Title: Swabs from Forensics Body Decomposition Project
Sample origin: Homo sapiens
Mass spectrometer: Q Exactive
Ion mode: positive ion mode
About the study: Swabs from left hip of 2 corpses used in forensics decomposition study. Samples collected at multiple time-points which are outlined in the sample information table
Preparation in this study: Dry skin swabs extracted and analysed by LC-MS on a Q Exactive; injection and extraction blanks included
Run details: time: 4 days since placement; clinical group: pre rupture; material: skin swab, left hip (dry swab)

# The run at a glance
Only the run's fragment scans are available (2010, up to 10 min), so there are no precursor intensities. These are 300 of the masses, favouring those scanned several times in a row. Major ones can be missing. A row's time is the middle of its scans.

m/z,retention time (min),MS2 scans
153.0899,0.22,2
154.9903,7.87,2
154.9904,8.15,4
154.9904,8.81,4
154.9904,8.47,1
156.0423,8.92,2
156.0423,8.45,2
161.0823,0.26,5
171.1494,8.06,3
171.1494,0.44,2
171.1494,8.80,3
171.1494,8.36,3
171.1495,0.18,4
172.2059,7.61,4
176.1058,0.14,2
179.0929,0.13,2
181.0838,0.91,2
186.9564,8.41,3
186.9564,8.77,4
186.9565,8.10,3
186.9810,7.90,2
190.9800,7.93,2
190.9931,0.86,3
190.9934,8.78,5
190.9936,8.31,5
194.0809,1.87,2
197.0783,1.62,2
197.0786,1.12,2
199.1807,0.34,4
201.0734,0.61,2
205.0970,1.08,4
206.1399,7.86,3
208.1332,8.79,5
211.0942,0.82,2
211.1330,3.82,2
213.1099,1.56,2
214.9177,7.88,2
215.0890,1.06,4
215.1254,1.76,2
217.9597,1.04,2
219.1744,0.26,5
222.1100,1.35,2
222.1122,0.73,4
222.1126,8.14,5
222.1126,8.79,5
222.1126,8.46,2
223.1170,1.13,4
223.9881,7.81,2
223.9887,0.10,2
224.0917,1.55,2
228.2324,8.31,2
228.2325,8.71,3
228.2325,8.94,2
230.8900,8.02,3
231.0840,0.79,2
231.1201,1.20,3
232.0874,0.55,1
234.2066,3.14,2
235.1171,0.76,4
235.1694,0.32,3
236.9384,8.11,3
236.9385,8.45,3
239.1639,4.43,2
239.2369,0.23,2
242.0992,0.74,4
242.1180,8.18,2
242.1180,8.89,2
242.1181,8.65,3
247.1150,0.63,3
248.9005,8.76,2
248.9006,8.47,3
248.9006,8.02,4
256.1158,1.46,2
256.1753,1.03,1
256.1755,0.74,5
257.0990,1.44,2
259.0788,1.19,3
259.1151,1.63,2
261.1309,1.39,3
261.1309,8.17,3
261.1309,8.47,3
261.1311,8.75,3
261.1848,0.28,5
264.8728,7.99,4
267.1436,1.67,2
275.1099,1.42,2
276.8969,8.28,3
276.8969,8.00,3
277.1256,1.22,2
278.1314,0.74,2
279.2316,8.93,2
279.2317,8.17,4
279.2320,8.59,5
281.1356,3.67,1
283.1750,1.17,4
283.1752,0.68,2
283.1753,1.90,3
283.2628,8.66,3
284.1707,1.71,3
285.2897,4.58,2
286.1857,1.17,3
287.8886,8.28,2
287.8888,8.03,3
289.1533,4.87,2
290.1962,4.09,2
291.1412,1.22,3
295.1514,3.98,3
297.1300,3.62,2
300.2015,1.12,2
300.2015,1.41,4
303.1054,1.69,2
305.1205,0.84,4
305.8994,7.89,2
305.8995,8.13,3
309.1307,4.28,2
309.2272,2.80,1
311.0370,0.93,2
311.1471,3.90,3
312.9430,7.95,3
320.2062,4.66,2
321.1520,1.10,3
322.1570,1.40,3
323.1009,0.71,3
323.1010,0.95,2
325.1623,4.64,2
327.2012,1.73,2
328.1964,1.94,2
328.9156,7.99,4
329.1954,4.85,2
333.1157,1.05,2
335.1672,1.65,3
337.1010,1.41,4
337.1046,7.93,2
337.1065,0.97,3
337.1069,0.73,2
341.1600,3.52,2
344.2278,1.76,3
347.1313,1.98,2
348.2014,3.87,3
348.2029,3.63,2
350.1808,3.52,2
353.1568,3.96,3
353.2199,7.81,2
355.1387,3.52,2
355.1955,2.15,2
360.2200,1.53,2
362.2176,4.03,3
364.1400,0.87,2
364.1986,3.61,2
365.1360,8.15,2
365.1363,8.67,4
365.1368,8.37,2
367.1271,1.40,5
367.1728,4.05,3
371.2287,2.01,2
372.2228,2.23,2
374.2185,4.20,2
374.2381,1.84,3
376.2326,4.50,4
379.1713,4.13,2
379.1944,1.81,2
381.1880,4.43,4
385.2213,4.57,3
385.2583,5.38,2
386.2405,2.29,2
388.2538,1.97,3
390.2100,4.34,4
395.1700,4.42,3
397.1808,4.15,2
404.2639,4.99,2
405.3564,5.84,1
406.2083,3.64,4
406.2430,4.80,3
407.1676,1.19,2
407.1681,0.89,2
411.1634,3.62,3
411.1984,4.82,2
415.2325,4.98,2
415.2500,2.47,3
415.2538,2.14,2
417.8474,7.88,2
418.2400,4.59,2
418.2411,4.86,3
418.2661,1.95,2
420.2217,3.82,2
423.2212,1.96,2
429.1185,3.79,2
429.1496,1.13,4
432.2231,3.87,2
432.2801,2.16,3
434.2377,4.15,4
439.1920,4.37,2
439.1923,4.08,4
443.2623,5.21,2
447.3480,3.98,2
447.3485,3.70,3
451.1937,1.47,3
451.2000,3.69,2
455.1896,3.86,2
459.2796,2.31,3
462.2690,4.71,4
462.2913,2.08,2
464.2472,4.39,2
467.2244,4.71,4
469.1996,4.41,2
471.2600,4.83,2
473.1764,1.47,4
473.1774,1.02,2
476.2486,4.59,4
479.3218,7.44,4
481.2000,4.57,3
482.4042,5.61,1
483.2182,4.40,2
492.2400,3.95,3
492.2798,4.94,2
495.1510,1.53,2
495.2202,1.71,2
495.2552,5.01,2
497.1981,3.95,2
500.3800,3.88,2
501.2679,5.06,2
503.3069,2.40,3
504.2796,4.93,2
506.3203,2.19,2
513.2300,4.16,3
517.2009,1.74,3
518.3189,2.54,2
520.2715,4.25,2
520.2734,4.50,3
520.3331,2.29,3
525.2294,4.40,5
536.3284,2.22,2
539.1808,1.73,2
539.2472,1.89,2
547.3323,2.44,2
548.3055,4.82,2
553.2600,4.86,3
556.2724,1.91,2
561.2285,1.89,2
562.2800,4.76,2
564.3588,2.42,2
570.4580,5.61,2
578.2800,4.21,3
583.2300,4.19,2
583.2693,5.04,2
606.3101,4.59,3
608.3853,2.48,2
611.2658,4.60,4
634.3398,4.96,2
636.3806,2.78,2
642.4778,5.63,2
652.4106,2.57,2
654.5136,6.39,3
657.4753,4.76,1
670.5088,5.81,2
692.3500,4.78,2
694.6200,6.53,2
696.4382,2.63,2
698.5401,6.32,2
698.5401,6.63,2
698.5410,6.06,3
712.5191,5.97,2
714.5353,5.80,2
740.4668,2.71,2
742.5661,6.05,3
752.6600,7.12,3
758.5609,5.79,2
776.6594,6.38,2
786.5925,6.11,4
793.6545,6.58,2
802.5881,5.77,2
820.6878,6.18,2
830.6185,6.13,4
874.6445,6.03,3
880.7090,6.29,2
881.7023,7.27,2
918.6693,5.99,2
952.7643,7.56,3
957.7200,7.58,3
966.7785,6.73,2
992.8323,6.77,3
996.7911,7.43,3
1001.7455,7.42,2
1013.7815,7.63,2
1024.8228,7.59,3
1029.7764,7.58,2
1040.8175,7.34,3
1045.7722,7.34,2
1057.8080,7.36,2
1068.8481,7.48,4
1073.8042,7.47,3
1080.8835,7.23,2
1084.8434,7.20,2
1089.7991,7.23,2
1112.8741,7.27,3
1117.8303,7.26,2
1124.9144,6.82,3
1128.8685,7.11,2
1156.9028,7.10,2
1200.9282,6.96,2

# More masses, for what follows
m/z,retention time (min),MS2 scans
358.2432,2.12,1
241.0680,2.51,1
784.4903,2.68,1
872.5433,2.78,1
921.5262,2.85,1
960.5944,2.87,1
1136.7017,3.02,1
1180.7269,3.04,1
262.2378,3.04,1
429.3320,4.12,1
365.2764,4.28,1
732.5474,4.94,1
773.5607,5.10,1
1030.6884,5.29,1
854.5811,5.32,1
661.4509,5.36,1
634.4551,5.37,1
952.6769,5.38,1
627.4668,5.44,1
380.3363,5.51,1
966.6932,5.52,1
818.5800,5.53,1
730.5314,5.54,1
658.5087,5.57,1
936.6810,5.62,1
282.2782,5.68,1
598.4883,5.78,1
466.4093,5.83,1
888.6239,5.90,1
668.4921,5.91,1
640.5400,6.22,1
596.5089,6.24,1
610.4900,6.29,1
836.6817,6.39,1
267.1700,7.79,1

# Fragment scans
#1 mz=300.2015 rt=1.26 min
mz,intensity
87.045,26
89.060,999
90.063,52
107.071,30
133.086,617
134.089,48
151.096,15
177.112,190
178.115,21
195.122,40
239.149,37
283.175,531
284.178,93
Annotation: C12H26O7, seen as [M+NH4]+; assigned to Hexaethylene glycol, OCCOCCOCCOCCOCCOCCO. Confidence 0.94. Class: Organooxygen compounds.
Possible structures for C12H26O7 [M+NH4]+ (probability): 0.94 Hexaethylene glycol, OCCOCCOCCOCCOCCOCCO; 0.06 none of these
Fragment ions: 89.060 C4H9O2+; 195.122 C8H19O5+; 283.175 C12H27O7+

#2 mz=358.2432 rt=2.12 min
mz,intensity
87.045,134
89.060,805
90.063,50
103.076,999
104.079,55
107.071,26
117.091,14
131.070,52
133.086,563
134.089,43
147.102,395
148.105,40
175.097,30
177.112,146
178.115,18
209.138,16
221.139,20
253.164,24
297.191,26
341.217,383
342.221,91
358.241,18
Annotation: [M+NH4]+ of C15H32O8, probably COCCOCCOCCOCCOCCOCCOCCO. Confidence 0.76. Class: Organooxygen compounds.
Possible structures for C15H32O8 [M+NH4]+ (probability): 0.76 COCCOCCOCCOCCOCCOCCOCCO; 0.24 none of these
Fragment ions: 87.045 C4H7O2+; 89.060 C4H9O2+; 103.076 C5H11O2+; 131.070 C6H11O3+; 147.102 C7H15O3+; 341.217 C15H33O8+; 358.241 C15H36NO8+ (precursor)

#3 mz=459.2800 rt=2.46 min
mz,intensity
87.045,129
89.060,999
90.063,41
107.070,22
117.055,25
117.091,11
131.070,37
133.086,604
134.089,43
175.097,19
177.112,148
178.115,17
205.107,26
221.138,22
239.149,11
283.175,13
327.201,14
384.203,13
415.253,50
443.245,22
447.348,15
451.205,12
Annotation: Formula C20H42O11, ion [M+H]+. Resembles decaethylene glycol (OCCOCCOCCOCCOCCOCCOCCOCCOCCOCCO) but not peak for peak; possibly an isomer. Belongs to Organic oxygen compounds / Organooxygen compounds.
Fragment ions: 87.045 C4H7O2+; 89.060 C4H9O2+; 107.070 C4H11O3+; 117.091 C6H13O2+; 131.070 C6H11O3+; 175.097 C8H15O4+; 221.138 C10H21O5+; 239.149 C10H23O6+; 283.175 C12H27O7+; 327.201 C14H31O8+; 415.253 C18H39O10+

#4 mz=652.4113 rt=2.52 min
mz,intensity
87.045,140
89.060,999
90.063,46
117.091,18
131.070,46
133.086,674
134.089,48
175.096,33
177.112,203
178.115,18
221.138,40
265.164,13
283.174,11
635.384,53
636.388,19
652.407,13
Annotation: C28H58O15, [M+NH4]+: HO-PEG14-OH or an isomer (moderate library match). OCCOCCOCCOCCOCCOCCOCCOCCOCCOCCOCCOCCOCCOCCO.
Fragment ions: 87.045 C4H7O2+; 89.060 C4H9O2+; 117.091 C6H13O2+; 131.070 C6H11O3+; 175.096 C8H15O4+; 221.138 C10H21O5+; 652.407 C28H62NO15+ (precursor)

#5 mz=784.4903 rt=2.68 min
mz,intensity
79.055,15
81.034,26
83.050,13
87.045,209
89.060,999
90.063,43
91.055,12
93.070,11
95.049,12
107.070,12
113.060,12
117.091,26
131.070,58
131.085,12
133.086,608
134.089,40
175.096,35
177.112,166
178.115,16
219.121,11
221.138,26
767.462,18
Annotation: [M+NH4]+ of C34H70O18, probably HO-PEG17-OH, OCCOCCOCCOCCOCCOCCOCCOCCOCCOCCOCCOCCOCCOCCOCCOCCOCCO. Confidence 0.87. Class: Organooxygen compounds.
Possible structures for C34H70O18 [M+NH4]+ (probability): 0.87 HO-PEG17-OH, OCCOCCOCCOCCOCCOCCOCCOCCOCCOCCOCCOCCOCCOCCOCCOCCOCCO; 0.13 none of these
Fragment ions: 87.045 C4H7O2+; 89.060 C4H9O2+; 131.070 C6H11O3+

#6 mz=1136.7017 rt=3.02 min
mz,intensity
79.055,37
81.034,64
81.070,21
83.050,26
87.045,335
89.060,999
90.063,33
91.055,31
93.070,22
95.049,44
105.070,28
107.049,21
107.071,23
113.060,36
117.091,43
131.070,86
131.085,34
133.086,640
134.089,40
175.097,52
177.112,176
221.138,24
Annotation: [M+NH4]+ of C50H102O26; best candidate, uncertain: OCCOCCOCCOCCOCCOCCOCCOCCOCCOCCOCCOCCOCCOCCOCCOCCOCCOCCOCCOCCOCCOCCOCCOCCOCCO. Confidence 0.65.
Possible structures for C50H102O26 [M+NH4]+ (probability): 0.65 OCCOCCOCCOCCOCCOCCOCCOCCOCCOCCOCCOCCOCCOCCOCCOCCOCCOCCOCCOCCOCCOCCOCCOCCOCCO; 0.35 none of these
Fragment ions: 81.034 C5H5O+; 87.045 C4H7O2+; 89.060 C4H9O2+; 95.049 C6H7O+; 117.091 C6H13O2+; 131.070 C6H11O3+; 175.097 C8H15O4+

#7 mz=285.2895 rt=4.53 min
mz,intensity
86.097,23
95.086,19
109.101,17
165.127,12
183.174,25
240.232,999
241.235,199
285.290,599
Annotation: Likely N-[3-(Dimethylamino)propyl]dodecanamide, CCCCCCCCCCCC(=O)NCCCN(C)C or a close isomer (C17H36N2O, [M+H]+). Confidence 0.90. Class: Fatty Acyls.
Fragment ions: 240.232 C15H30NO+; 285.290 C17H37N2O+ (precursor)

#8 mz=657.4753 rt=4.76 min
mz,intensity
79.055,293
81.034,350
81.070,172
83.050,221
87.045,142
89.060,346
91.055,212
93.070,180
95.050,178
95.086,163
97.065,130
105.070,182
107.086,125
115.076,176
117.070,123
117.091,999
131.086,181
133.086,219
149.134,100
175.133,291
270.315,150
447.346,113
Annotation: [M+H]+ of C33H68O12; best candidate, uncertain: PPG (11), CC(O)COC(C)COC(C)COC(C)COC(C)COC(C)COC(C)COC(C)COC(C)COC(C)COC(C)CO. Confidence 0.68. Class: Organooxygen compounds. A better scan would help confirm this.
Possible structures for C33H68O12 [M+H]+ (probability): 0.68 PPG (11), CC(O)COC(C)COC(C)COC(C)COC(C)COC(C)COC(C)COC(C)COC(C)COC(C)COC(C)CO; 0.32 none of these
Fragment ions: 79.055 C6H7+; 81.034 C5H5O+; 81.070 C6H9+; 83.050 C5H7O+; 87.045 C4H7O2+; 89.060 C4H9O2+; 91.055 C7H7+; 93.070 C7H9+; 95.050 C6H7O+; 95.086 C7H11+; 97.065 C6H9O+; 105.070 C8H9+; 107.086 C8H11+; 115.076 C6H11O2+; 117.070 C9H9+; 117.091 C6H13O2+; 131.086 C10H11+; 175.133 C9H19O3+

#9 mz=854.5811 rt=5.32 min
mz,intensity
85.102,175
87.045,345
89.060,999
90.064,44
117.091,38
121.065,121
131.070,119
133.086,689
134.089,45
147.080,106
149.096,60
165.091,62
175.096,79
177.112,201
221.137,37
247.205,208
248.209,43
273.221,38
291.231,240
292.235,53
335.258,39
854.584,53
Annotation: [M+NH4]+ of C43H80O15; a weak lead is CCCCCCCCCc1ccc(OCCOCCOCCOCCOCCOCCOCCOCCOCCOCCOCCOCCOCCOCCO)cc1 or something close to it. Confidence 0.52. Class: Phenol ethers.
Possible structures for C43H80O15 [M+NH4]+ (probability): 0.33 CCCCCCCCCc1ccc(OCCOCCOCCOCCOCCOCCOCCOCCOCCOCCOCCOCCOCCOCCO)cc1; 0.06 CCC(C)CCC(CC)c1ccc(OCCOCCOCCOCCOCCOCCOCCOCCOCCOCCOCCOCCOCCOCCO)cc1; 0.04 CCCCCCC(C)(C)c1ccc(OCCOCCOCCOCCOCCOCCOCCOCCOCCOCCOCCOCCOCCOCCO)cc1; 0.57 none of these
Fragment ions: 85.102 C6H13+; 87.045 C4H7O2+; 89.060 C4H9O2+; 121.065 C8H9O+; 131.070 C6H11O3+; 147.080 C10H11O+; 149.096 C10H13O+; 165.091 C10H13O2+; 175.096 C8H15O4+; 247.205 C17H27O+; 291.231 C19H31O2+; 854.584 C43H84NO15+ (precursor)

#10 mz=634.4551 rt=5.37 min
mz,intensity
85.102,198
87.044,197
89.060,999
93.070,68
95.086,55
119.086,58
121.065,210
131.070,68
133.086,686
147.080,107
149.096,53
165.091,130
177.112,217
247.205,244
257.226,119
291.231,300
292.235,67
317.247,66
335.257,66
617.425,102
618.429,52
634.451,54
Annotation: Level 3: C33H60O10 | [M+NH4]+ | Nonoxynol-9 or isomer | CCCCCCCCCc1ccc(OCCOCCOCCOCCOCCOCCOCCOCCOCCO)cc1. Compound class: Phenol ethers.
Fragment ions: 85.102 C6H13+; 87.044 C4H7O2+; 89.060 C4H9O2+; 93.070 C7H9+; 119.086 C9H11+; 121.065 C8H9O+; 131.070 C6H11O3+; 147.080 C10H11O+; 149.096 C10H13O+; 165.091 C10H13O2+; 247.205 C17H27O+; 291.231 C19H31O2+; 335.257 C21H35O3+; 617.425 C33H61O10+; 634.451 C33H64NO10+ (precursor)

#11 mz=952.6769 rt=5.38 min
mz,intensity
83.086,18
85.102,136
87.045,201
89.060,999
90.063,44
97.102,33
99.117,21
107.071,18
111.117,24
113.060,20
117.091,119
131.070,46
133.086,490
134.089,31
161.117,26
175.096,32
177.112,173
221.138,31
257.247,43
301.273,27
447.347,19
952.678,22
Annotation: [M+NH4]+ of C46H94O18; a weak lead is CCCCCCCCCCCCOCCOCCOCCOCCOCCOCCOCCOCCOCCOCCOCCOCCOCCOCCOCCOCCOCCO or something close to it. Confidence 0.55. Class: Organooxygen compounds.
Fragment ions: 85.102 C6H13+; 87.045 C4H7O2+; 89.060 C4H9O2+; 117.091 C6H13O2+; 131.070 C6H11O3+; 257.247 C16H33O2+; 952.678 C46H98NO18+ (precursor)

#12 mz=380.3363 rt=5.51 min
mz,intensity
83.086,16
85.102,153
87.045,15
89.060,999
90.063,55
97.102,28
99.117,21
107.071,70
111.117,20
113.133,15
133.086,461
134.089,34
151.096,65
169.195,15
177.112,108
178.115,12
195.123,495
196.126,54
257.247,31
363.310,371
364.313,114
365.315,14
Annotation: Likely 3,6,9,12-Tetraoxatetracosan-1-ol, CCCCCCCCCCCCOCCOCCOCCOCCO or a close isomer (C20H42O5, [M+NH4]+). Confidence 0.82. Class: Organooxygen compounds.
Fragment ions: 85.102 C6H13+; 107.071 C4H11O3+; 151.096 C6H15O4+; 195.123 C8H19O5+; 363.310 C20H43O5+

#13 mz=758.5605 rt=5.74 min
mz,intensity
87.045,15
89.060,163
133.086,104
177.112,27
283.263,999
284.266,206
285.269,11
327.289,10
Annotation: Likely CCCCCCCCCCCCCCCC(=O)OCCOCCOCCOCCOCCOCCOCCOCCOCCOCCOCCO or a close isomer (C38H76O13, [M+NH4]+). Confidence 0.72. Class: Fatty Acyls.
Fragment ions: 89.060 C4H9O2+; 283.263 C18H35O2+

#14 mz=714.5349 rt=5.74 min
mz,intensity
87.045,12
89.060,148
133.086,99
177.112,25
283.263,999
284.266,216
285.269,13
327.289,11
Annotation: Likely CCCCCCCCCCCCCCCC(=O)OCCOCCOCCOCCOCCOCCOCCOCCOCCOCCO or a close isomer (C36H72O12, [M+NH4]+). Confidence 0.74. Class: Fatty Acyls.
Fragment ions: 89.060 C4H9O2+; 283.263 C18H35O2+

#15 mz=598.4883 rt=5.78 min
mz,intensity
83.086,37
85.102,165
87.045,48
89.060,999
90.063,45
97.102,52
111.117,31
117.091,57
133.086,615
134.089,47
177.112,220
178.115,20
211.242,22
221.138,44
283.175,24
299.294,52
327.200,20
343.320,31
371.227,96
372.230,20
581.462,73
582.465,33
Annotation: [M+NH4]+ of C31H64O9; a weak lead is CCCCCCCCCCCCCCCOCCOCCOCCOCCOCCOCCOCCOCCO or something close to it. Confidence 0.68. Class: Organooxygen compounds.
Fragment ions: 85.102 C6H13+; 87.045 C4H7O2+; 97.102 C7H13+; 117.091 C6H13O2+; 299.294 C19H39O2+; 371.227 C16H35O9+; 581.462 C31H65O9+

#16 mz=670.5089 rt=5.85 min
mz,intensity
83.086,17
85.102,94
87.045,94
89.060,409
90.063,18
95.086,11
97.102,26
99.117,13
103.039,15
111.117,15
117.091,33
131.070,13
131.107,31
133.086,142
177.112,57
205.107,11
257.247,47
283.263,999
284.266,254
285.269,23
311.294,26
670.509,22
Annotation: Likely CCCCCCCCCCCCCCCC(=O)OCCOCCOCCOCCOCCOCCOCCOCCOCCO or a close isomer (C34H68O11, [M+NH4]+). Confidence 0.73. Class: Fatty Acyls.
Fragment ions: 85.102 C6H13+; 87.045 C4H7O2+; 89.060 C4H9O2+; 257.247 C16H33O2+; 283.263 C18H35O2+; 670.509 C34H72NO11+ (precursor)

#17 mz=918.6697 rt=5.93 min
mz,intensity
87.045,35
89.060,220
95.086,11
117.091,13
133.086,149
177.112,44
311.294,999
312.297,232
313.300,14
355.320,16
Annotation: Likely CCCCCCCCCCCCCCCCCC(=O)OCCOCCOCCOCCOCCOCCOCCOCCOCCOCCOCCOCCOCCOCCO or a close isomer (C46H92O16, [M+NH4]+). Confidence 0.70. Class: Fatty Acyls.
Fragment ions: 89.060 C4H9O2+; 311.294 C20H39O2+

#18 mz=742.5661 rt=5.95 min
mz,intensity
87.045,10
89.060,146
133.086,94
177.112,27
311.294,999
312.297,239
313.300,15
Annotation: [M+NH4]+ of C38H76O12; a weak lead is CCCCCCCCCCCCCCCCCC(=O)OCCOCCOCCOCCOCCOCCOCCOCCOCCOCCO or something close to it. Confidence 0.69. Class: Fatty Acyls.
Fragment ions: 89.060 C4H9O2+; 311.294 C20H39O2+

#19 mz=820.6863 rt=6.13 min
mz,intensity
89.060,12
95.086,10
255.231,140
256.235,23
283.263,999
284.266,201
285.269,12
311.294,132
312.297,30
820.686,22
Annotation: [M+NH4]+ of C46H90O10; a weak lead is CCCCCCCCCCCCCCCC(=O)OCCOCCOCCOCCOCCOCCOCCOC(=O)CCCCCCCCCCCCCCC or something close to it. Confidence 0.54.
Fragment ions: 255.231 C16H31O2+; 283.263 C18H35O2+; 311.294 C20H39O2+; 820.686 C46H94NO10+ (precursor)

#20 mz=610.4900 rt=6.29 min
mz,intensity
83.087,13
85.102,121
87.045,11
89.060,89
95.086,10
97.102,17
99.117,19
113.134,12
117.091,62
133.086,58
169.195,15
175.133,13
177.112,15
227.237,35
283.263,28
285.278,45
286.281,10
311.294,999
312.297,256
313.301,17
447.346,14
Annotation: [M+NH4]+ of C32H64O9; a weak lead is CCCCCCCCCCCCCCCCCC(=O)OCCOCCOCCOCCOCCOCCOCCO or something close to it. Confidence 0.55. Class: Fatty Acyls.
Fragment ions: 85.102 C6H13+; 117.091 C6H13O2+; 285.278 C18H37O2+; 311.294 C20H39O2+

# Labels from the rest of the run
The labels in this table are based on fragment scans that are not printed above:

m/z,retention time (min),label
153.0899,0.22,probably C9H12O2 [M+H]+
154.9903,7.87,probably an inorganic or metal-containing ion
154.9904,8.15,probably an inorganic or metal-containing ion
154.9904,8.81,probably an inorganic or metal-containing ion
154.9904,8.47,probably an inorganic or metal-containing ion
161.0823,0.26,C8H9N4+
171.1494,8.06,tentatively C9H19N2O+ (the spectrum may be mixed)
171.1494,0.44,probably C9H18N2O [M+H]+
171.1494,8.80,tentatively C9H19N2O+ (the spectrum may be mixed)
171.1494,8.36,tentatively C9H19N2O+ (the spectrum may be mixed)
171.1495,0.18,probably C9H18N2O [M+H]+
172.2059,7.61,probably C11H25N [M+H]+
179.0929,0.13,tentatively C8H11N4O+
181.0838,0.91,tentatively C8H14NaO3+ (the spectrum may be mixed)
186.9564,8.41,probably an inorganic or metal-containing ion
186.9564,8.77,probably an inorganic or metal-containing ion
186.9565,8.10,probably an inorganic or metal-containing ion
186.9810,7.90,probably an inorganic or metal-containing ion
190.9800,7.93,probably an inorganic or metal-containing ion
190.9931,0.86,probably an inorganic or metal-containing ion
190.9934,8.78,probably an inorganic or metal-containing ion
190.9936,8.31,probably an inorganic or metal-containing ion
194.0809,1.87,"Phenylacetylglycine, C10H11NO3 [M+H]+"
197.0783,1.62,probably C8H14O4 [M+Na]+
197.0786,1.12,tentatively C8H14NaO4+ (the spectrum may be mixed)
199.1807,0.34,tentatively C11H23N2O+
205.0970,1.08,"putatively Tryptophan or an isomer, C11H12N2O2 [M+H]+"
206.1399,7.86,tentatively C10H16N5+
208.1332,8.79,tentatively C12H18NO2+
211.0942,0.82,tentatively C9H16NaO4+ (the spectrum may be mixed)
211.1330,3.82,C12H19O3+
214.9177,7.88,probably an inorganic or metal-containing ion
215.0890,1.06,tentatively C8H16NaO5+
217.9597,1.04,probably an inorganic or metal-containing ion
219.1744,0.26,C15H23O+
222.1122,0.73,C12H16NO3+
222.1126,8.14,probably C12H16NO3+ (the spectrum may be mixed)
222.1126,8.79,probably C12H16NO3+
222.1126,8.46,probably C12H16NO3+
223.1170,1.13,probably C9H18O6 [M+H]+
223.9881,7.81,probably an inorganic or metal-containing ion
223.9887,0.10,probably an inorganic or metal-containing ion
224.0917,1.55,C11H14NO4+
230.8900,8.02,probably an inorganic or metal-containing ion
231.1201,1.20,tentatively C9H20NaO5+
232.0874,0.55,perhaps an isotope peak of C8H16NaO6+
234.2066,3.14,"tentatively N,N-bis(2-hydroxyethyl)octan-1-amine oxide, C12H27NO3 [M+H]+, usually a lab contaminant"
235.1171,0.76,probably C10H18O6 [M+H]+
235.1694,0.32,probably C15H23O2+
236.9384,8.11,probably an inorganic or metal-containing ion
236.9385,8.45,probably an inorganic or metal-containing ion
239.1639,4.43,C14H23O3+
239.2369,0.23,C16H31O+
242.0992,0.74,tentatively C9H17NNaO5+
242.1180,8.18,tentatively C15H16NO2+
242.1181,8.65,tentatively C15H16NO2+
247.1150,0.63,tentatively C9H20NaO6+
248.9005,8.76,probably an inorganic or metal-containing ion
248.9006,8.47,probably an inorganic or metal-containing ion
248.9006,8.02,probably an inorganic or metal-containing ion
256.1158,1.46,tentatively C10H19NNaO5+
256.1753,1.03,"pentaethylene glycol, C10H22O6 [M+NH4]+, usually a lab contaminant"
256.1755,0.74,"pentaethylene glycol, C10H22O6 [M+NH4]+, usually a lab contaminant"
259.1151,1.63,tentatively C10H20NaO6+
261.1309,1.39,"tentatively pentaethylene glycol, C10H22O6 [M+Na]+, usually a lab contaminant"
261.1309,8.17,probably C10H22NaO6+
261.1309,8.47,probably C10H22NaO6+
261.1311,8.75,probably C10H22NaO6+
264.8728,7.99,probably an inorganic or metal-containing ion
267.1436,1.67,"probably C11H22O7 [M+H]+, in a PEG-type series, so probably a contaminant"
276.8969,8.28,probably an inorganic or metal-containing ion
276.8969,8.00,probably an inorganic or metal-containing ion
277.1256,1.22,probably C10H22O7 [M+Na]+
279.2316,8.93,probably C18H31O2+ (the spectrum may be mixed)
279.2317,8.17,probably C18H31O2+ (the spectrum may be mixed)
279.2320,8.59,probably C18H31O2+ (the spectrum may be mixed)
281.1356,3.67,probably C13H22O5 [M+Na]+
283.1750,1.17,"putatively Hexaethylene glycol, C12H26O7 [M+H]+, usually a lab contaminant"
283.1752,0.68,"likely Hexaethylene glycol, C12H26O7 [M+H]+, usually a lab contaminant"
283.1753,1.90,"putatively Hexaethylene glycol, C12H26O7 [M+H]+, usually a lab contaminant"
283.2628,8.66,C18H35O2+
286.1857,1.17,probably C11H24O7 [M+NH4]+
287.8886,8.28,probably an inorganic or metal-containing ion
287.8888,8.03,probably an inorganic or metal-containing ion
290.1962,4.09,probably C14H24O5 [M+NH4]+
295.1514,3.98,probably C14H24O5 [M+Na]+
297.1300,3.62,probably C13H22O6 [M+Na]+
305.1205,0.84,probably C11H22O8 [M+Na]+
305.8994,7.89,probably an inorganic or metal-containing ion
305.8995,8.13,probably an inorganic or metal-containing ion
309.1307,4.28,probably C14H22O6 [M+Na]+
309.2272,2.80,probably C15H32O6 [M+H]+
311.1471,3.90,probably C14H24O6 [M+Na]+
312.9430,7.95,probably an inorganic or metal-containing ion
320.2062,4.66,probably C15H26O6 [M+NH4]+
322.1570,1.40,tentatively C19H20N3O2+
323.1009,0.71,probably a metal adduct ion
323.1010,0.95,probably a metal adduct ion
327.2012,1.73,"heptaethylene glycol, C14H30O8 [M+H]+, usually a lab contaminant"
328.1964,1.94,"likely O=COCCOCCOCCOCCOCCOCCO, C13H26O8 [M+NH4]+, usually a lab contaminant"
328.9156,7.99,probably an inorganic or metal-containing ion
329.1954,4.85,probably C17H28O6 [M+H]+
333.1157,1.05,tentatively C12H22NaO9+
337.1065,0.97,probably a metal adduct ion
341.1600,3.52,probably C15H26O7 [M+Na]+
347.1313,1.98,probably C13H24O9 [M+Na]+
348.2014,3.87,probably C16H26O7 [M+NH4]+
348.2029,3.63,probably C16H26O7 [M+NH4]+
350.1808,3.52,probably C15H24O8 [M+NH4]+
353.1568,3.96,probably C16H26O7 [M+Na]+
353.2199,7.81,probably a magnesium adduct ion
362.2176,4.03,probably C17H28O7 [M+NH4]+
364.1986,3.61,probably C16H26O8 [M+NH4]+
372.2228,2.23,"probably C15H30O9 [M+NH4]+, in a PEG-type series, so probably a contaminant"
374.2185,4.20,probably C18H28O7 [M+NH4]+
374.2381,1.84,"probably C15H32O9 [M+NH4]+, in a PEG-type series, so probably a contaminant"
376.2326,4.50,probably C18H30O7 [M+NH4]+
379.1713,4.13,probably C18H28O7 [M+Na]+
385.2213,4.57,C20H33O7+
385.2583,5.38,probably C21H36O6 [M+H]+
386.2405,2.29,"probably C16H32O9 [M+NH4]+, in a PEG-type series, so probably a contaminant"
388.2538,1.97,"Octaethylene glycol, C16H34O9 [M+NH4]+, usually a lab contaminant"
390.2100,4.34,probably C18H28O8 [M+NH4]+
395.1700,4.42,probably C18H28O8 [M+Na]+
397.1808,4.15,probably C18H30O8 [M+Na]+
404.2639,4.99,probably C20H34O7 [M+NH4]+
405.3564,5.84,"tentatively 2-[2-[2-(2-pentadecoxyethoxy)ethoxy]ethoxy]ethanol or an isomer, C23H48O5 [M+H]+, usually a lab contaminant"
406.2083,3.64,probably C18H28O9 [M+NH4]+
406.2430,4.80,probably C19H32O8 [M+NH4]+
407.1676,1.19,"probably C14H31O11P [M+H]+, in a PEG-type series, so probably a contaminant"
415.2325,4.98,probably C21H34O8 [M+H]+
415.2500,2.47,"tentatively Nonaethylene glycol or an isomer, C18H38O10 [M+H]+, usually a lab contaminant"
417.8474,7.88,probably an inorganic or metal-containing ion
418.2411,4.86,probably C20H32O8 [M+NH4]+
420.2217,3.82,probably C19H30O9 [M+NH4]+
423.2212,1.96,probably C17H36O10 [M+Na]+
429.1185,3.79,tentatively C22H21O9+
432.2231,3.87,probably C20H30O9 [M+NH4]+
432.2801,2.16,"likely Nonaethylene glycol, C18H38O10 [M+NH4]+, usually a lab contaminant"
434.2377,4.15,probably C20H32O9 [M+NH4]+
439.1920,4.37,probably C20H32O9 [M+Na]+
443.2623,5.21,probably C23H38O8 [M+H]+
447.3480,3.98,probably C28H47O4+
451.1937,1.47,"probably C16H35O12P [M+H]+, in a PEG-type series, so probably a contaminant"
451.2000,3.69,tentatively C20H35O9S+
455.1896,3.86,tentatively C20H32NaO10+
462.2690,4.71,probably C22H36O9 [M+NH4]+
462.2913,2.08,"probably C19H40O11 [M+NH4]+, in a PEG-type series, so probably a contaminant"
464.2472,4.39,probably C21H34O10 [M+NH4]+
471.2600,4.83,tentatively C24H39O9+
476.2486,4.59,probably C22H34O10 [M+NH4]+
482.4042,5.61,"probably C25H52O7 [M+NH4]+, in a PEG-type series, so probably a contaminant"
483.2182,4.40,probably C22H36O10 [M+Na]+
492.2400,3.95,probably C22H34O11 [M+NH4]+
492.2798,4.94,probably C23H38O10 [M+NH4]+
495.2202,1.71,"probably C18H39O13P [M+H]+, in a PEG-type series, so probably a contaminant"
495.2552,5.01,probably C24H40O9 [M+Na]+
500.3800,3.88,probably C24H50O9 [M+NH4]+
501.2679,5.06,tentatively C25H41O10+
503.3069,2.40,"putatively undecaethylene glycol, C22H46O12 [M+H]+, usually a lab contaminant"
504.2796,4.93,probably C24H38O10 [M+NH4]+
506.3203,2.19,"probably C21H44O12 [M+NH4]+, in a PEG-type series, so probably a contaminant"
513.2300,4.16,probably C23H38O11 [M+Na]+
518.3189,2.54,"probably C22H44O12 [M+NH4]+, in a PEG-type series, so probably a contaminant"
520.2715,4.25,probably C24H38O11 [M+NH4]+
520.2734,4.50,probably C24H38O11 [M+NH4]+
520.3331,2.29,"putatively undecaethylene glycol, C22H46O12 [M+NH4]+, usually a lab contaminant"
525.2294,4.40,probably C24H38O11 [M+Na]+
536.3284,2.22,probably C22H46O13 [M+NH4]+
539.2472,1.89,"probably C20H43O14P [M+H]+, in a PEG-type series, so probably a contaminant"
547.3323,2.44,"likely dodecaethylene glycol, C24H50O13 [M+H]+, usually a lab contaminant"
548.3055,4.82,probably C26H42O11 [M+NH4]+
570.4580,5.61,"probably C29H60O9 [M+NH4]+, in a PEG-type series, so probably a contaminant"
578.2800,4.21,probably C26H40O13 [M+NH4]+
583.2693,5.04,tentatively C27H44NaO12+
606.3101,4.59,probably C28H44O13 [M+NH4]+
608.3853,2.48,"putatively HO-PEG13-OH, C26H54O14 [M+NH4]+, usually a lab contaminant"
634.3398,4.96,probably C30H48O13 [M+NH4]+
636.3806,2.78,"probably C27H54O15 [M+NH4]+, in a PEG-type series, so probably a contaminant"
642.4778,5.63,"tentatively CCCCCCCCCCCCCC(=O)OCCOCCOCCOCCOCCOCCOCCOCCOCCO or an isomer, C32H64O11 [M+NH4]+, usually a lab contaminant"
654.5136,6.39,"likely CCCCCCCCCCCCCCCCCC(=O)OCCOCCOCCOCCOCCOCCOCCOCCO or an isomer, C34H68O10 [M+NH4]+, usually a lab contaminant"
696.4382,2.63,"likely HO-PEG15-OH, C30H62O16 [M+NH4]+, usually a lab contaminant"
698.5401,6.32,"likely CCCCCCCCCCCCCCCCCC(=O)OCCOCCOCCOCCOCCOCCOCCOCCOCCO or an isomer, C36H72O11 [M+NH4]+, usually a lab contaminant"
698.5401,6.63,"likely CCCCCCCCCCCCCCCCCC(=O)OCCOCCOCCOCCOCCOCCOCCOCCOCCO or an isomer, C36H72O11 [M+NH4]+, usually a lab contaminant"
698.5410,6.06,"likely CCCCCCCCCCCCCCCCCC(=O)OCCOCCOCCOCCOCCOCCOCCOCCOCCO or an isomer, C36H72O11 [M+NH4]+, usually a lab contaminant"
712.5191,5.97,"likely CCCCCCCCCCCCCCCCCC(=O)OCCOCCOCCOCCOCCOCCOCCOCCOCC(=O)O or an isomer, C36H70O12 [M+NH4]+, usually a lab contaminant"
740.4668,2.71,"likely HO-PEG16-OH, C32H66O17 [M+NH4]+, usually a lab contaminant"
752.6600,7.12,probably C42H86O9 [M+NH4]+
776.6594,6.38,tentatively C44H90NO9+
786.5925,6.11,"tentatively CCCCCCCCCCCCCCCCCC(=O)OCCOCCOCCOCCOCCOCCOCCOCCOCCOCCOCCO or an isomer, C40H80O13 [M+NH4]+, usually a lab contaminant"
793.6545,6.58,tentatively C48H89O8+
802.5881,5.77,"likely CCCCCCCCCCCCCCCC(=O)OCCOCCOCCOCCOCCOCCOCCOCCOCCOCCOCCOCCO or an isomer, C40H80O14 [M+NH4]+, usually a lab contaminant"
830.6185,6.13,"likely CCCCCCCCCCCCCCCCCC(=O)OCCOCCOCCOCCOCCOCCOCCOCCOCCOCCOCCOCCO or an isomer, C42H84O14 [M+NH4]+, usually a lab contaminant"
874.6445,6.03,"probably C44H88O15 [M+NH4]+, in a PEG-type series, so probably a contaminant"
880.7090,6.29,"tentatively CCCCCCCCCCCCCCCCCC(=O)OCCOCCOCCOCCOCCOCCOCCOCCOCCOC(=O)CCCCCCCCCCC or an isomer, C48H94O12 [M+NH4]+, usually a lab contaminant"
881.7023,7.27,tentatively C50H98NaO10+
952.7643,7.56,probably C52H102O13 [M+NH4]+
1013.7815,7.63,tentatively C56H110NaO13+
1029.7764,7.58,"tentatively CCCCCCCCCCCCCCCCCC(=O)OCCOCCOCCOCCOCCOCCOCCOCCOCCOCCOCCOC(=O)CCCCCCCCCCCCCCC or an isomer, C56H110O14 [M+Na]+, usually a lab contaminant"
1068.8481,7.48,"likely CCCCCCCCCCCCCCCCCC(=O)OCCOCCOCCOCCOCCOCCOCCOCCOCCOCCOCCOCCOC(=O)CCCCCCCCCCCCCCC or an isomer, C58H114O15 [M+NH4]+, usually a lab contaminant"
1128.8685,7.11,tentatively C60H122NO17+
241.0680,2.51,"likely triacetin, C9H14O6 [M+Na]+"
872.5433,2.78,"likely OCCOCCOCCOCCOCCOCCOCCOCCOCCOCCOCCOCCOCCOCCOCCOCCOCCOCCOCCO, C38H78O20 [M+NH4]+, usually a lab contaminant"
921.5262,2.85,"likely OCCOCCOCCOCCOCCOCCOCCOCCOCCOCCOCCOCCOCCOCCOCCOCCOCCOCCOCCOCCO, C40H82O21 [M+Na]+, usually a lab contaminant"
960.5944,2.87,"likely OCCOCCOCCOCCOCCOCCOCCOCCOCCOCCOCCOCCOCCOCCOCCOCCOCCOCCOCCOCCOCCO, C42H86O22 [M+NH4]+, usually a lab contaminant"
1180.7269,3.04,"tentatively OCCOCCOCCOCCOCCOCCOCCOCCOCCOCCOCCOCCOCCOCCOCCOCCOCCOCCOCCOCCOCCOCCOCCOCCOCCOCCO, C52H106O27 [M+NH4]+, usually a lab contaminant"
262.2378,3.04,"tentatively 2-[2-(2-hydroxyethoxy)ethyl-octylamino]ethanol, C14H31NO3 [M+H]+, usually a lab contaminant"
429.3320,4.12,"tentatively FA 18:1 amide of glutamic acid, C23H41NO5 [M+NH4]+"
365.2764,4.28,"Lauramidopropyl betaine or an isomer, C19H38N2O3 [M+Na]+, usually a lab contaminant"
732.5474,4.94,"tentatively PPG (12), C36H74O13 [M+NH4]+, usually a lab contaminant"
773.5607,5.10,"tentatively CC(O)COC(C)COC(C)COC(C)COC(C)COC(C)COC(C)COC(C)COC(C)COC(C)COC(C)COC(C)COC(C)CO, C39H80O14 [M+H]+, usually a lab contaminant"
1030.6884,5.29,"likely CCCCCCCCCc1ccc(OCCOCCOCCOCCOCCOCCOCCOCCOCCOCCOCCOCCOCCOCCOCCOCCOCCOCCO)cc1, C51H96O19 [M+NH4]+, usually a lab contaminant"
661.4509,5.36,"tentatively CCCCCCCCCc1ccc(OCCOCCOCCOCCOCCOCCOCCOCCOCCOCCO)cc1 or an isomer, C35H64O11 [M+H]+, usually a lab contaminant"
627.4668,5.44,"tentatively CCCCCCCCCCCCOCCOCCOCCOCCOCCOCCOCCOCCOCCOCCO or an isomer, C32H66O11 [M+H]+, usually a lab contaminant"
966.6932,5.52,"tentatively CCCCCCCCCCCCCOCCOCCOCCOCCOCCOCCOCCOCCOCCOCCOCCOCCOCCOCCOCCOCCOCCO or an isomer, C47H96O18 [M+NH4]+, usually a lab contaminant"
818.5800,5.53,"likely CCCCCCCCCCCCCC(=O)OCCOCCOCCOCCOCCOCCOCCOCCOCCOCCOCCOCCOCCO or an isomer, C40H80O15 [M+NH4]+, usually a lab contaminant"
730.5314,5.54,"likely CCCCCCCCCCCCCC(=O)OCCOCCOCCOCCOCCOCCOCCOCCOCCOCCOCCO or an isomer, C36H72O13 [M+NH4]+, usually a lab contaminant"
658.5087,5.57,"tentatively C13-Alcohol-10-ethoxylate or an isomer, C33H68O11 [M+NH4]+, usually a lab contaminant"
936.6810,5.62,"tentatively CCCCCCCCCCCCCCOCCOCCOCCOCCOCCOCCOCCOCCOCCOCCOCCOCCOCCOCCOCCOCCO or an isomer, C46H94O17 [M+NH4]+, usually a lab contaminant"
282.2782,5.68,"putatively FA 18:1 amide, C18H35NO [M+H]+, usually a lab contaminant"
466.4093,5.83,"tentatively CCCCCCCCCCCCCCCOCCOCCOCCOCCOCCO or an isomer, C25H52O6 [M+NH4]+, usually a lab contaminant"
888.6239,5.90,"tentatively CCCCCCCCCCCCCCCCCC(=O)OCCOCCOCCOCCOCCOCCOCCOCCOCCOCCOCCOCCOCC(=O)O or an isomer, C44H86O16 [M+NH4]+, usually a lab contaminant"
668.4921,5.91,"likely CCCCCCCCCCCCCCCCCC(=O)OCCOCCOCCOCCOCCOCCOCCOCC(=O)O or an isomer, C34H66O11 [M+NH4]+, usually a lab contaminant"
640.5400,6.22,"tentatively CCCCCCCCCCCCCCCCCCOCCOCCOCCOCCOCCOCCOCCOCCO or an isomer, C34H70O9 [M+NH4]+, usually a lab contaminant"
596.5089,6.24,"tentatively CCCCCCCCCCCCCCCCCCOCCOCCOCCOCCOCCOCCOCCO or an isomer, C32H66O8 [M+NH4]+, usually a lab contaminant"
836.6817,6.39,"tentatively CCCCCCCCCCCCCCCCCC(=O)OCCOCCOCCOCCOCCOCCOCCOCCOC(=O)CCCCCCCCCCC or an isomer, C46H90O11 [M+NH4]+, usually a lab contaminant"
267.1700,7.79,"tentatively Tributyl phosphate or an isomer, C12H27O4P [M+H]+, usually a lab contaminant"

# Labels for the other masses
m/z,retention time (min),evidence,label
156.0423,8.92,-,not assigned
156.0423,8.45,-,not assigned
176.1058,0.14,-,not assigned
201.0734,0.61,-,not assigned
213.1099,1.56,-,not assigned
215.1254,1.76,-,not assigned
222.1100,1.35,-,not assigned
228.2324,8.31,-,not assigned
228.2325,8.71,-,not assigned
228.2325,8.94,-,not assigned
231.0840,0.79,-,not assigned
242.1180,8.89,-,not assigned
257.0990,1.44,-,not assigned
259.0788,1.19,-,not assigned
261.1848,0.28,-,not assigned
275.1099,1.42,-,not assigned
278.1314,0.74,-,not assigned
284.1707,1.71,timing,"probably [M+NH4]+ of the molecule that gives 267.1436 (C11H22O7), in a PEG-type series, so probably a contaminant"
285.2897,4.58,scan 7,"likely N-[3-(Dimethylamino)propyl]dodecanamide or an isomer, C17H36N2O [M+H]+, usually a lab contaminant"
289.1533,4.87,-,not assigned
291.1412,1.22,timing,probably [M+Na]+ of the molecule that gives 286.1857 (C11H24O7)
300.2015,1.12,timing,"probably [M+NH4]+ of the molecule that gives 283.1750 (putatively Hexaethylene glycol), usually a lab contaminant"
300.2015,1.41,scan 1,"Hexaethylene glycol, C12H26O7 [M+NH4]+, usually a lab contaminant"
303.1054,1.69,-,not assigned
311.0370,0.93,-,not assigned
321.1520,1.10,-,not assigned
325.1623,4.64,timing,probably [M+Na]+ of the molecule that gives 320.2062 (C15H26O6)
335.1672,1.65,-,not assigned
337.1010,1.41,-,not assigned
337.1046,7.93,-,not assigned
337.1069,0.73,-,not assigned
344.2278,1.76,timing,"probably [M+NH4]+ of the molecule that gives 327.2012 (heptaethylene glycol), usually a lab contaminant"
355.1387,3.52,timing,probably [M+Na]+ of the molecule that gives 350.1808 (C15H24O8)
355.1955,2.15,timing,"probably [M+H]+ of the molecule that gives 372.2228 (C15H30O9), in a PEG-type series, so probably a contaminant"
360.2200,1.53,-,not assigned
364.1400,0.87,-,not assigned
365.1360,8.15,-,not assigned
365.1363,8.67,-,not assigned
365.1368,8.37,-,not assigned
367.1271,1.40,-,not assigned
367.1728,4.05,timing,probably [M+Na]+ of the molecule that gives 362.2176 (C17H28O7)
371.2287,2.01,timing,"probably [M+H]+ of the molecule that gives 388.2538 (Octaethylene glycol), usually a lab contaminant"
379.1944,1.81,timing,"probably [M+Na]+ of the molecule that gives 374.2381 (C15H32O9), in a PEG-type series, so probably a contaminant"
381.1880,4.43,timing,probably [M+Na]+ of the molecule that gives 376.2326 (C18H30O7)
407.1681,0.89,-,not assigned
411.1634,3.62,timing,probably [M+Na]+ of the molecule that gives 406.2083 (C18H28O9)
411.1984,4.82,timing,probably [M+Na]+ of the molecule that gives 406.2430 (C19H32O8)
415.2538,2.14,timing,"probably [M+H]+ of the molecule that gives 432.2801 (likely Nonaethylene glycol), usually a lab contaminant"
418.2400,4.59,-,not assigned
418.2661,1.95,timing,probably [M+NH4]+ of the molecule that gives 423.2212 (C17H36O10)
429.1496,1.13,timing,"probably [M+Na]+ of the molecule that gives 407.1676 (C14H31O11P), in a PEG-type series, so probably a contaminant"
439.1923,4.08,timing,probably [M+Na]+ of the molecule that gives 434.2377 (C20H32O9)
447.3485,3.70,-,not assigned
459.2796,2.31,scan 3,"tentatively decaethylene glycol or an isomer, C20H42O11 [M+H]+, usually a lab contaminant"
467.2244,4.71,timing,probably [M+Na]+ of the molecule that gives 462.2690 (C22H36O9)
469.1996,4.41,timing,probably [M+Na]+ of the molecule that gives 464.2472 (C21H34O10)
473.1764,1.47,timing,"probably [M+Na]+ of the molecule that gives 451.1937 (C16H35O12P), in a PEG-type series, so probably a contaminant"
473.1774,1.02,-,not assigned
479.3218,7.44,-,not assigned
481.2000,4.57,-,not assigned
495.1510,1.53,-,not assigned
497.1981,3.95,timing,probably [M+Na]+ of the molecule that gives 492.2400 (C22H34O11)
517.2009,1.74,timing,"probably [M+Na]+ of the molecule that gives 495.2202 (C18H39O13P), in a PEG-type series, so probably a contaminant"
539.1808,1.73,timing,"probably [M+2Na-H]+ of the molecule that gives 495.2202 (C18H39O13P), in a PEG-type series, so probably a contaminant"
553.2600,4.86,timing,probably [M+Na]+ of the molecule that gives 548.3055 (C26H42O11)
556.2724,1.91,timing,"probably [M+NH4]+ of the molecule that gives 539.2472 (C20H43O14P), in a PEG-type series, so probably a contaminant"
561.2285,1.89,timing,"probably [M+Na]+ of the molecule that gives 539.2472 (C20H43O14P), in a PEG-type series, so probably a contaminant"
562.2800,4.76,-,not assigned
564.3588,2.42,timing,"probably [M+NH4]+ of the molecule that gives 547.3323 (likely dodecaethylene glycol), usually a lab contaminant"
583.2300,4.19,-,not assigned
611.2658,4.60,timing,probably [M+Na]+ of the molecule that gives 606.3101 (C28H44O13)
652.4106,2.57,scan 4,"tentatively HO-PEG14-OH or an isomer, C28H58O15 [M+NH4]+, usually a lab contaminant"
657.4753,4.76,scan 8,"tentatively PPG (11), C33H68O12 [M+H]+, usually a lab contaminant"
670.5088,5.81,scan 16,"likely CCCCCCCCCCCCCCCC(=O)OCCOCCOCCOCCOCCOCCOCCOCCOCCO or an isomer, C34H68O11 [M+NH4]+, usually a lab contaminant"
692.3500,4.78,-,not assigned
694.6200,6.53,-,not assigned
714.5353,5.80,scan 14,"likely CCCCCCCCCCCCCCCC(=O)OCCOCCOCCOCCOCCOCCOCCOCCOCCOCCO or an isomer, C36H72O12 [M+NH4]+, usually a lab contaminant"
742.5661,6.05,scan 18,"tentatively CCCCCCCCCCCCCCCCCC(=O)OCCOCCOCCOCCOCCOCCOCCOCCOCCOCCO or an isomer, C38H76O12 [M+NH4]+, usually a lab contaminant"
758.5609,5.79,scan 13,"likely CCCCCCCCCCCCCCCC(=O)OCCOCCOCCOCCOCCOCCOCCOCCOCCOCCOCCO or an isomer, C38H76O13 [M+NH4]+, usually a lab contaminant"
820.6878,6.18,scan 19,"tentatively CCCCCCCCCCCCCCCC(=O)OCCOCCOCCOCCOCCOCCOCCOC(=O)CCCCCCCCCCCCCCC or an isomer, C46H90O10 [M+NH4]+, usually a lab contaminant"
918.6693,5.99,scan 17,"likely CCCCCCCCCCCCCCCCCC(=O)OCCOCCOCCOCCOCCOCCOCCOCCOCCOCCOCCOCCOCCOCCO or an isomer, C46H92O16 [M+NH4]+, usually a lab contaminant"
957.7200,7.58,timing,probably [M+Na]+ of the molecule that gives 952.7643 (C52H102O13)
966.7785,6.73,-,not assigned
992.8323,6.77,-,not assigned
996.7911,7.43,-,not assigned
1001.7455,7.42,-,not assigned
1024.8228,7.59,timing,"probably [M+NH4]+ of the molecule that gives 1029.7764 (C56H110O14), usually a lab contaminant"
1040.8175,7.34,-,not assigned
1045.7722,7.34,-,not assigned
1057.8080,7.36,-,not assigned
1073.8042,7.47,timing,"probably [M+Na]+ of the molecule that gives 1068.8481 (C58H114O15), usually a lab contaminant"
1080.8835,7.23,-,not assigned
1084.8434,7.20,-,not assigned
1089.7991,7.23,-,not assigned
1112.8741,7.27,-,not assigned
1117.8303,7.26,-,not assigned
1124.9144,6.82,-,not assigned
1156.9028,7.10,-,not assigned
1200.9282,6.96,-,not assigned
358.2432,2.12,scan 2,"likely COCCOCCOCCOCCOCCOCCOCCO, C15H32O8 [M+NH4]+, usually a lab contaminant"
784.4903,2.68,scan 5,"likely HO-PEG17-OH, C34H70O18 [M+NH4]+, usually a lab contaminant"
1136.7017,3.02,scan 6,"tentatively OCCOCCOCCOCCOCCOCCOCCOCCOCCOCCOCCOCCOCCOCCOCCOCCOCCOCCOCCOCCOCCOCCOCCOCCOCCO, C50H102O26 [M+NH4]+, usually a lab contaminant"
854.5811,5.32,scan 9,"tentatively CCCCCCCCCc1ccc(OCCOCCOCCOCCOCCOCCOCCOCCOCCOCCOCCOCCOCCOCCO)cc1 or an isomer, C43H80O15 [M+NH4]+, usually a lab contaminant"
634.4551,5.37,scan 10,"tentatively Nonoxynol-9 or an isomer, C33H60O10 [M+NH4]+, usually a lab contaminant"
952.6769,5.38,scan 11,"tentatively CCCCCCCCCCCCOCCOCCOCCOCCOCCOCCOCCOCCOCCOCCOCCOCCOCCOCCOCCOCCOCCO or an isomer, C46H94O18 [M+NH4]+, usually a lab contaminant"
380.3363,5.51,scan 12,"likely 3,6,9,12-Tetraoxatetracosan-1-ol or an isomer, C20H42O5 [M+NH4]+, usually a lab contaminant"
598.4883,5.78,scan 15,"tentatively CCCCCCCCCCCCCCCOCCOCCOCCOCCOCCOCCOCCOCCO or an isomer, C31H64O9 [M+NH4]+, usually a lab contaminant"
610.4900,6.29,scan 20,"tentatively CCCCCCCCCCCCCCCCCC(=O)OCCOCCOCCOCCOCCOCCOCCO or an isomer, C32H64O9 [M+NH4]+, usually a lab contaminant"

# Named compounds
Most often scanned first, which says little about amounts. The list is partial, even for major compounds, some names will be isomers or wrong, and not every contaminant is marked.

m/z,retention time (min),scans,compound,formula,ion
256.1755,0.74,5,"pentaethylene glycol, usually a lab contaminant",C10H22O6,[M+NH4]+
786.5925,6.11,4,"tentatively CCCCCCCCCCCCCCCCCC(=O)OCCOCCOCCOCCOCCOCCOCCOCCOCCOCCOCCO or an isomer, usually a lab contaminant",C40H80O13,[M+NH4]+
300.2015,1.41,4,"Hexaethylene glycol, usually a lab contaminant",C12H26O7,[M+NH4]+
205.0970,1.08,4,putatively Tryptophan or an isomer,C11H12N2O2,[M+H]+
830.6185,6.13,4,"likely CCCCCCCCCCCCCCCCCC(=O)OCCOCCOCCOCCOCCOCCOCCOCCOCCOCCOCCOCCO or an isomer, usually a lab contaminant",C42H84O14,[M+NH4]+
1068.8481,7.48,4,"likely CCCCCCCCCCCCCCCCCC(=O)OCCOCCOCCOCCOCCOCCOCCOCCOCCOCCOCCOCCOC(=O)CCCCCCCCCCCCCCC or an isomer, usually a lab contaminant",C58H114O15,[M+NH4]+
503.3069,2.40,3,"putatively undecaethylene glycol, usually a lab contaminant",C22H46O12,[M+H]+
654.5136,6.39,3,"likely CCCCCCCCCCCCCCCCCC(=O)OCCOCCOCCOCCOCCOCCOCCOCCO or an isomer, usually a lab contaminant",C34H68O10,[M+NH4]+
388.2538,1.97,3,"Octaethylene glycol, usually a lab contaminant",C16H34O9,[M+NH4]+
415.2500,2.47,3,"tentatively Nonaethylene glycol or an isomer, usually a lab contaminant",C18H38O10,[M+H]+
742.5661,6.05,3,"tentatively CCCCCCCCCCCCCCCCCC(=O)OCCOCCOCCOCCOCCOCCOCCOCCOCCOCCO or an isomer, usually a lab contaminant",C38H76O12,[M+NH4]+
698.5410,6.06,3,"likely CCCCCCCCCCCCCCCCCC(=O)OCCOCCOCCOCCOCCOCCOCCOCCOCCO or an isomer, usually a lab contaminant",C36H72O11,[M+NH4]+
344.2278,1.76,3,"heptaethylene glycol, usually a lab contaminant",C14H30O8,probably [M+NH4]+
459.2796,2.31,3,"tentatively decaethylene glycol or an isomer, usually a lab contaminant",C20H42O11,[M+H]+
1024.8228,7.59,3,"tentatively CCCCCCCCCCCCCCCCCC(=O)OCCOCCOCCOCCOCCOCCOCCOCCOCCOCCOCCOC(=O)CCCCCCCCCCCCCCC or an isomer, usually a lab contaminant",C56H110O14,probably [M+NH4]+
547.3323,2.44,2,"likely dodecaethylene glycol, usually a lab contaminant",C24H50O13,[M+H]+
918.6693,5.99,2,"likely CCCCCCCCCCCCCCCCCC(=O)OCCOCCOCCOCCOCCOCCOCCOCCOCCOCCOCCOCCOCCOCCO or an isomer, usually a lab contaminant",C46H92O16,[M+NH4]+
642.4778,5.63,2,"tentatively CCCCCCCCCCCCCC(=O)OCCOCCOCCOCCOCCOCCOCCOCCOCCO or an isomer, usually a lab contaminant",C32H64O11,[M+NH4]+
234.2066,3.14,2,"tentatively N,N-bis(2-hydroxyethyl)octan-1-amine oxide, usually a lab contaminant",C12H27NO3,[M+H]+
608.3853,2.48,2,"putatively HO-PEG13-OH, usually a lab contaminant",C26H54O14,[M+NH4]+
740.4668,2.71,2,"likely HO-PEG16-OH, usually a lab contaminant",C32H66O17,[M+NH4]+
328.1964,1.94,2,"likely O=COCCOCCOCCOCCOCCOCCO, usually a lab contaminant",C13H26O8,[M+NH4]+
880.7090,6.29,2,"tentatively CCCCCCCCCCCCCCCCCC(=O)OCCOCCOCCOCCOCCOCCOCCOCCOCCOC(=O)CCCCCCCCCCC or an isomer, usually a lab contaminant",C48H94O12,[M+NH4]+
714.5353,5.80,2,"likely CCCCCCCCCCCCCCCC(=O)OCCOCCOCCOCCOCCOCCOCCOCCOCCOCCO or an isomer, usually a lab contaminant",C36H72O12,[M+NH4]+
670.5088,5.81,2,"likely CCCCCCCCCCCCCCCC(=O)OCCOCCOCCOCCOCCOCCOCCOCCOCCO or an isomer, usually a lab contaminant",C34H68O11,[M+NH4]+
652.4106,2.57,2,"tentatively HO-PEG14-OH or an isomer, usually a lab contaminant",C28H58O15,[M+NH4]+
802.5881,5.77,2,"likely CCCCCCCCCCCCCCCC(=O)OCCOCCOCCOCCOCCOCCOCCOCCOCCOCCOCCOCCO or an isomer, usually a lab contaminant",C40H80O14,[M+NH4]+
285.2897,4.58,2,"likely N-[3-(Dimethylamino)propyl]dodecanamide or an isomer, usually a lab contaminant",C17H36N2O,[M+H]+
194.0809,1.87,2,Phenylacetylglycine,C10H11NO3,[M+H]+
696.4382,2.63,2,"likely HO-PEG15-OH, usually a lab contaminant",C30H62O16,[M+NH4]+
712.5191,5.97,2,"likely CCCCCCCCCCCCCCCCCC(=O)OCCOCCOCCOCCOCCOCCOCCOCCOCC(=O)O or an isomer, usually a lab contaminant",C36H70O12,[M+NH4]+
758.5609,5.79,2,"likely CCCCCCCCCCCCCCCC(=O)OCCOCCOCCOCCOCCOCCOCCOCCOCCOCCOCCO or an isomer, usually a lab contaminant",C38H76O13,[M+NH4]+
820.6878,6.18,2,"tentatively CCCCCCCCCCCCCCCC(=O)OCCOCCOCCOCCOCCOCCOCCOC(=O)CCCCCCCCCCCCCCC or an isomer, usually a lab contaminant",C46H90O10,[M+NH4]+
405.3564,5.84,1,"tentatively 2-[2-[2-(2-pentadecoxyethoxy)ethoxy]ethoxy]ethanol or an isomer, usually a lab contaminant",C23H48O5,[M+H]+
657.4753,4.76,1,"tentatively PPG (11), usually a lab contaminant",C33H68O12,[M+H]+
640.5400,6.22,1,"tentatively CCCCCCCCCCCCCCCCCCOCCOCCOCCOCCOCCOCCOCCOCCO or an isomer, usually a lab contaminant",C34H70O9,[M+NH4]+
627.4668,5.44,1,"tentatively CCCCCCCCCCCCOCCOCCOCCOCCOCCOCCOCCOCCOCCOCCO or an isomer, usually a lab contaminant",C32H66O11,[M+H]+
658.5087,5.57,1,"tentatively C13-Alcohol-10-ethoxylate or an isomer, usually a lab contaminant",C33H68O11,[M+NH4]+
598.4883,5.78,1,"tentatively CCCCCCCCCCCCCCCOCCOCCOCCOCCOCCOCCOCCOCCO or an isomer, usually a lab contaminant",C31H64O9,[M+NH4]+
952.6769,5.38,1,"tentatively CCCCCCCCCCCCOCCOCCOCCOCCOCCOCCOCCOCCOCCOCCOCCOCCOCCOCCOCCOCCOCCO or an isomer, usually a lab contaminant",C46H94O18,[M+NH4]+
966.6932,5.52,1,"tentatively CCCCCCCCCCCCCOCCOCCOCCOCCOCCOCCOCCOCCOCCOCCOCCOCCOCCOCCOCCOCCOCCO or an isomer, usually a lab contaminant",C47H96O18,[M+NH4]+
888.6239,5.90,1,"tentatively CCCCCCCCCCCCCCCCCC(=O)OCCOCCOCCOCCOCCOCCOCCOCCOCCOCCOCCOCCOCC(=O)O or an isomer, usually a lab contaminant",C44H86O16,[M+NH4]+
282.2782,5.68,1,"putatively FA 18:1 amide, usually a lab contaminant",C18H35NO,[M+H]+
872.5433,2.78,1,"likely OCCOCCOCCOCCOCCOCCOCCOCCOCCOCCOCCOCCOCCOCCOCCOCCOCCOCCOCCO, usually a lab contaminant",C38H78O20,[M+NH4]+
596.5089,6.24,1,"tentatively CCCCCCCCCCCCCCCCCCOCCOCCOCCOCCOCCOCCOCCO or an isomer, usually a lab contaminant",C32H66O8,[M+NH4]+
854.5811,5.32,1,"tentatively CCCCCCCCCc1ccc(OCCOCCOCCOCCOCCOCCOCCOCCOCCOCCOCCOCCOCCOCCO)cc1 or an isomer, usually a lab contaminant",C43H80O15,[M+NH4]+
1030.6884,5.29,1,"likely CCCCCCCCCc1ccc(OCCOCCOCCOCCOCCOCCOCCOCCOCCOCCOCCOCCOCCOCCOCCOCCOCCOCCO)cc1, usually a lab contaminant",C51H96O19,[M+NH4]+
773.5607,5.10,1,"tentatively CC(O)COC(C)COC(C)COC(C)COC(C)COC(C)COC(C)COC(C)COC(C)COC(C)COC(C)COC(C)COC(C)CO, usually a lab contaminant",C39H80O14,[M+H]+
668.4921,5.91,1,"likely CCCCCCCCCCCCCCCCCC(=O)OCCOCCOCCOCCOCCOCCOCCOCC(=O)O or an isomer, usually a lab contaminant",C34H66O11,[M+NH4]+
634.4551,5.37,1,"tentatively Nonoxynol-9 or an isomer, usually a lab contaminant",C33H60O10,[M+NH4]+
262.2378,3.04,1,"tentatively 2-[2-(2-hydroxyethoxy)ethyl-octylamino]ethanol, usually a lab contaminant",C14H31NO3,[M+H]+
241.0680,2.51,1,likely triacetin,C9H14O6,[M+Na]+
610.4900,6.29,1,"tentatively CCCCCCCCCCCCCCCCCC(=O)OCCOCCOCCOCCOCCOCCOCCO or an isomer, usually a lab contaminant",C32H64O9,[M+NH4]+
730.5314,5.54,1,"likely CCCCCCCCCCCCCC(=O)OCCOCCOCCOCCOCCOCCOCCOCCOCCOCCOCCO or an isomer, usually a lab contaminant",C36H72O13,[M+NH4]+
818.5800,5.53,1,"likely CCCCCCCCCCCCCC(=O)OCCOCCOCCOCCOCCOCCOCCOCCOCCOCCOCCOCCOCCO or an isomer, usually a lab contaminant",C40H80O15,[M+NH4]+
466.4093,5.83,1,"tentatively CCCCCCCCCCCCCCCOCCOCCOCCOCCOCCO or an isomer, usually a lab contaminant",C25H52O6,[M+NH4]+
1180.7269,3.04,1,"tentatively OCCOCCOCCOCCOCCOCCOCCOCCOCCOCCOCCOCCOCCOCCOCCOCCOCCOCCOCCOCCOCCOCCOCCOCCOCCOCCO, usually a lab contaminant",C52H106O27,[M+NH4]+
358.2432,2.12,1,"likely COCCOCCOCCOCCOCCOCCOCCO, usually a lab contaminant",C15H32O8,[M+NH4]+
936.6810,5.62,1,"tentatively CCCCCCCCCCCCCCOCCOCCOCCOCCOCCOCCOCCOCCOCCOCCOCCOCCOCCOCCOCCOCCO or an isomer, usually a lab contaminant",C46H94O17,[M+NH4]+
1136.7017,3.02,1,"tentatively OCCOCCOCCOCCOCCOCCOCCOCCOCCOCCOCCOCCOCCOCCOCCOCCOCCOCCOCCOCCOCCOCCOCCOCCOCCO, usually a lab contaminant",C50H102O26,[M+NH4]+
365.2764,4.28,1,"Lauramidopropyl betaine or an isomer, usually a lab contaminant",C19H38N2O3,[M+Na]+
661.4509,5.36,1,"tentatively CCCCCCCCCc1ccc(OCCOCCOCCOCCOCCOCCOCCOCCOCCOCCO)cc1 or an isomer, usually a lab contaminant",C35H64O11,[M+H]+
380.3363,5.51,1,"likely 3,6,9,12-Tetraoxatetracosan-1-ol or an isomer, usually a lab contaminant",C20H42O5,[M+NH4]+
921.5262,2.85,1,"likely OCCOCCOCCOCCOCCOCCOCCOCCOCCOCCOCCOCCOCCOCCOCCOCCOCCOCCOCCOCCO, usually a lab contaminant",C40H82O21,[M+Na]+
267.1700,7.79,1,"tentatively Tributyl phosphate or an isomer, usually a lab contaminant",C12H27O4P,[M+H]+
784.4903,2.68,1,"likely HO-PEG17-OH, usually a lab contaminant",C34H70O18,[M+NH4]+
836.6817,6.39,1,"tentatively CCCCCCCCCCCCCCCCCC(=O)OCCOCCOCCOCCOCCOCCOCCOCCOC(=O)CCCCCCCCCCC or an isomer, usually a lab contaminant",C46H90O11,[M+NH4]+
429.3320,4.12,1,tentatively FA 18:1 amide of glutamic acid,C23H41NO5,[M+NH4]+
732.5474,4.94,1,"tentatively PPG (12), usually a lab contaminant",C36H74O13,[M+NH4]+
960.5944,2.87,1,"likely OCCOCCOCCOCCOCCOCCOCCOCCOCCOCCOCCOCCOCCOCCOCCOCCOCCOCCOCCOCCOCCO, usually a lab contaminant",C42H86O22,[M+NH4]+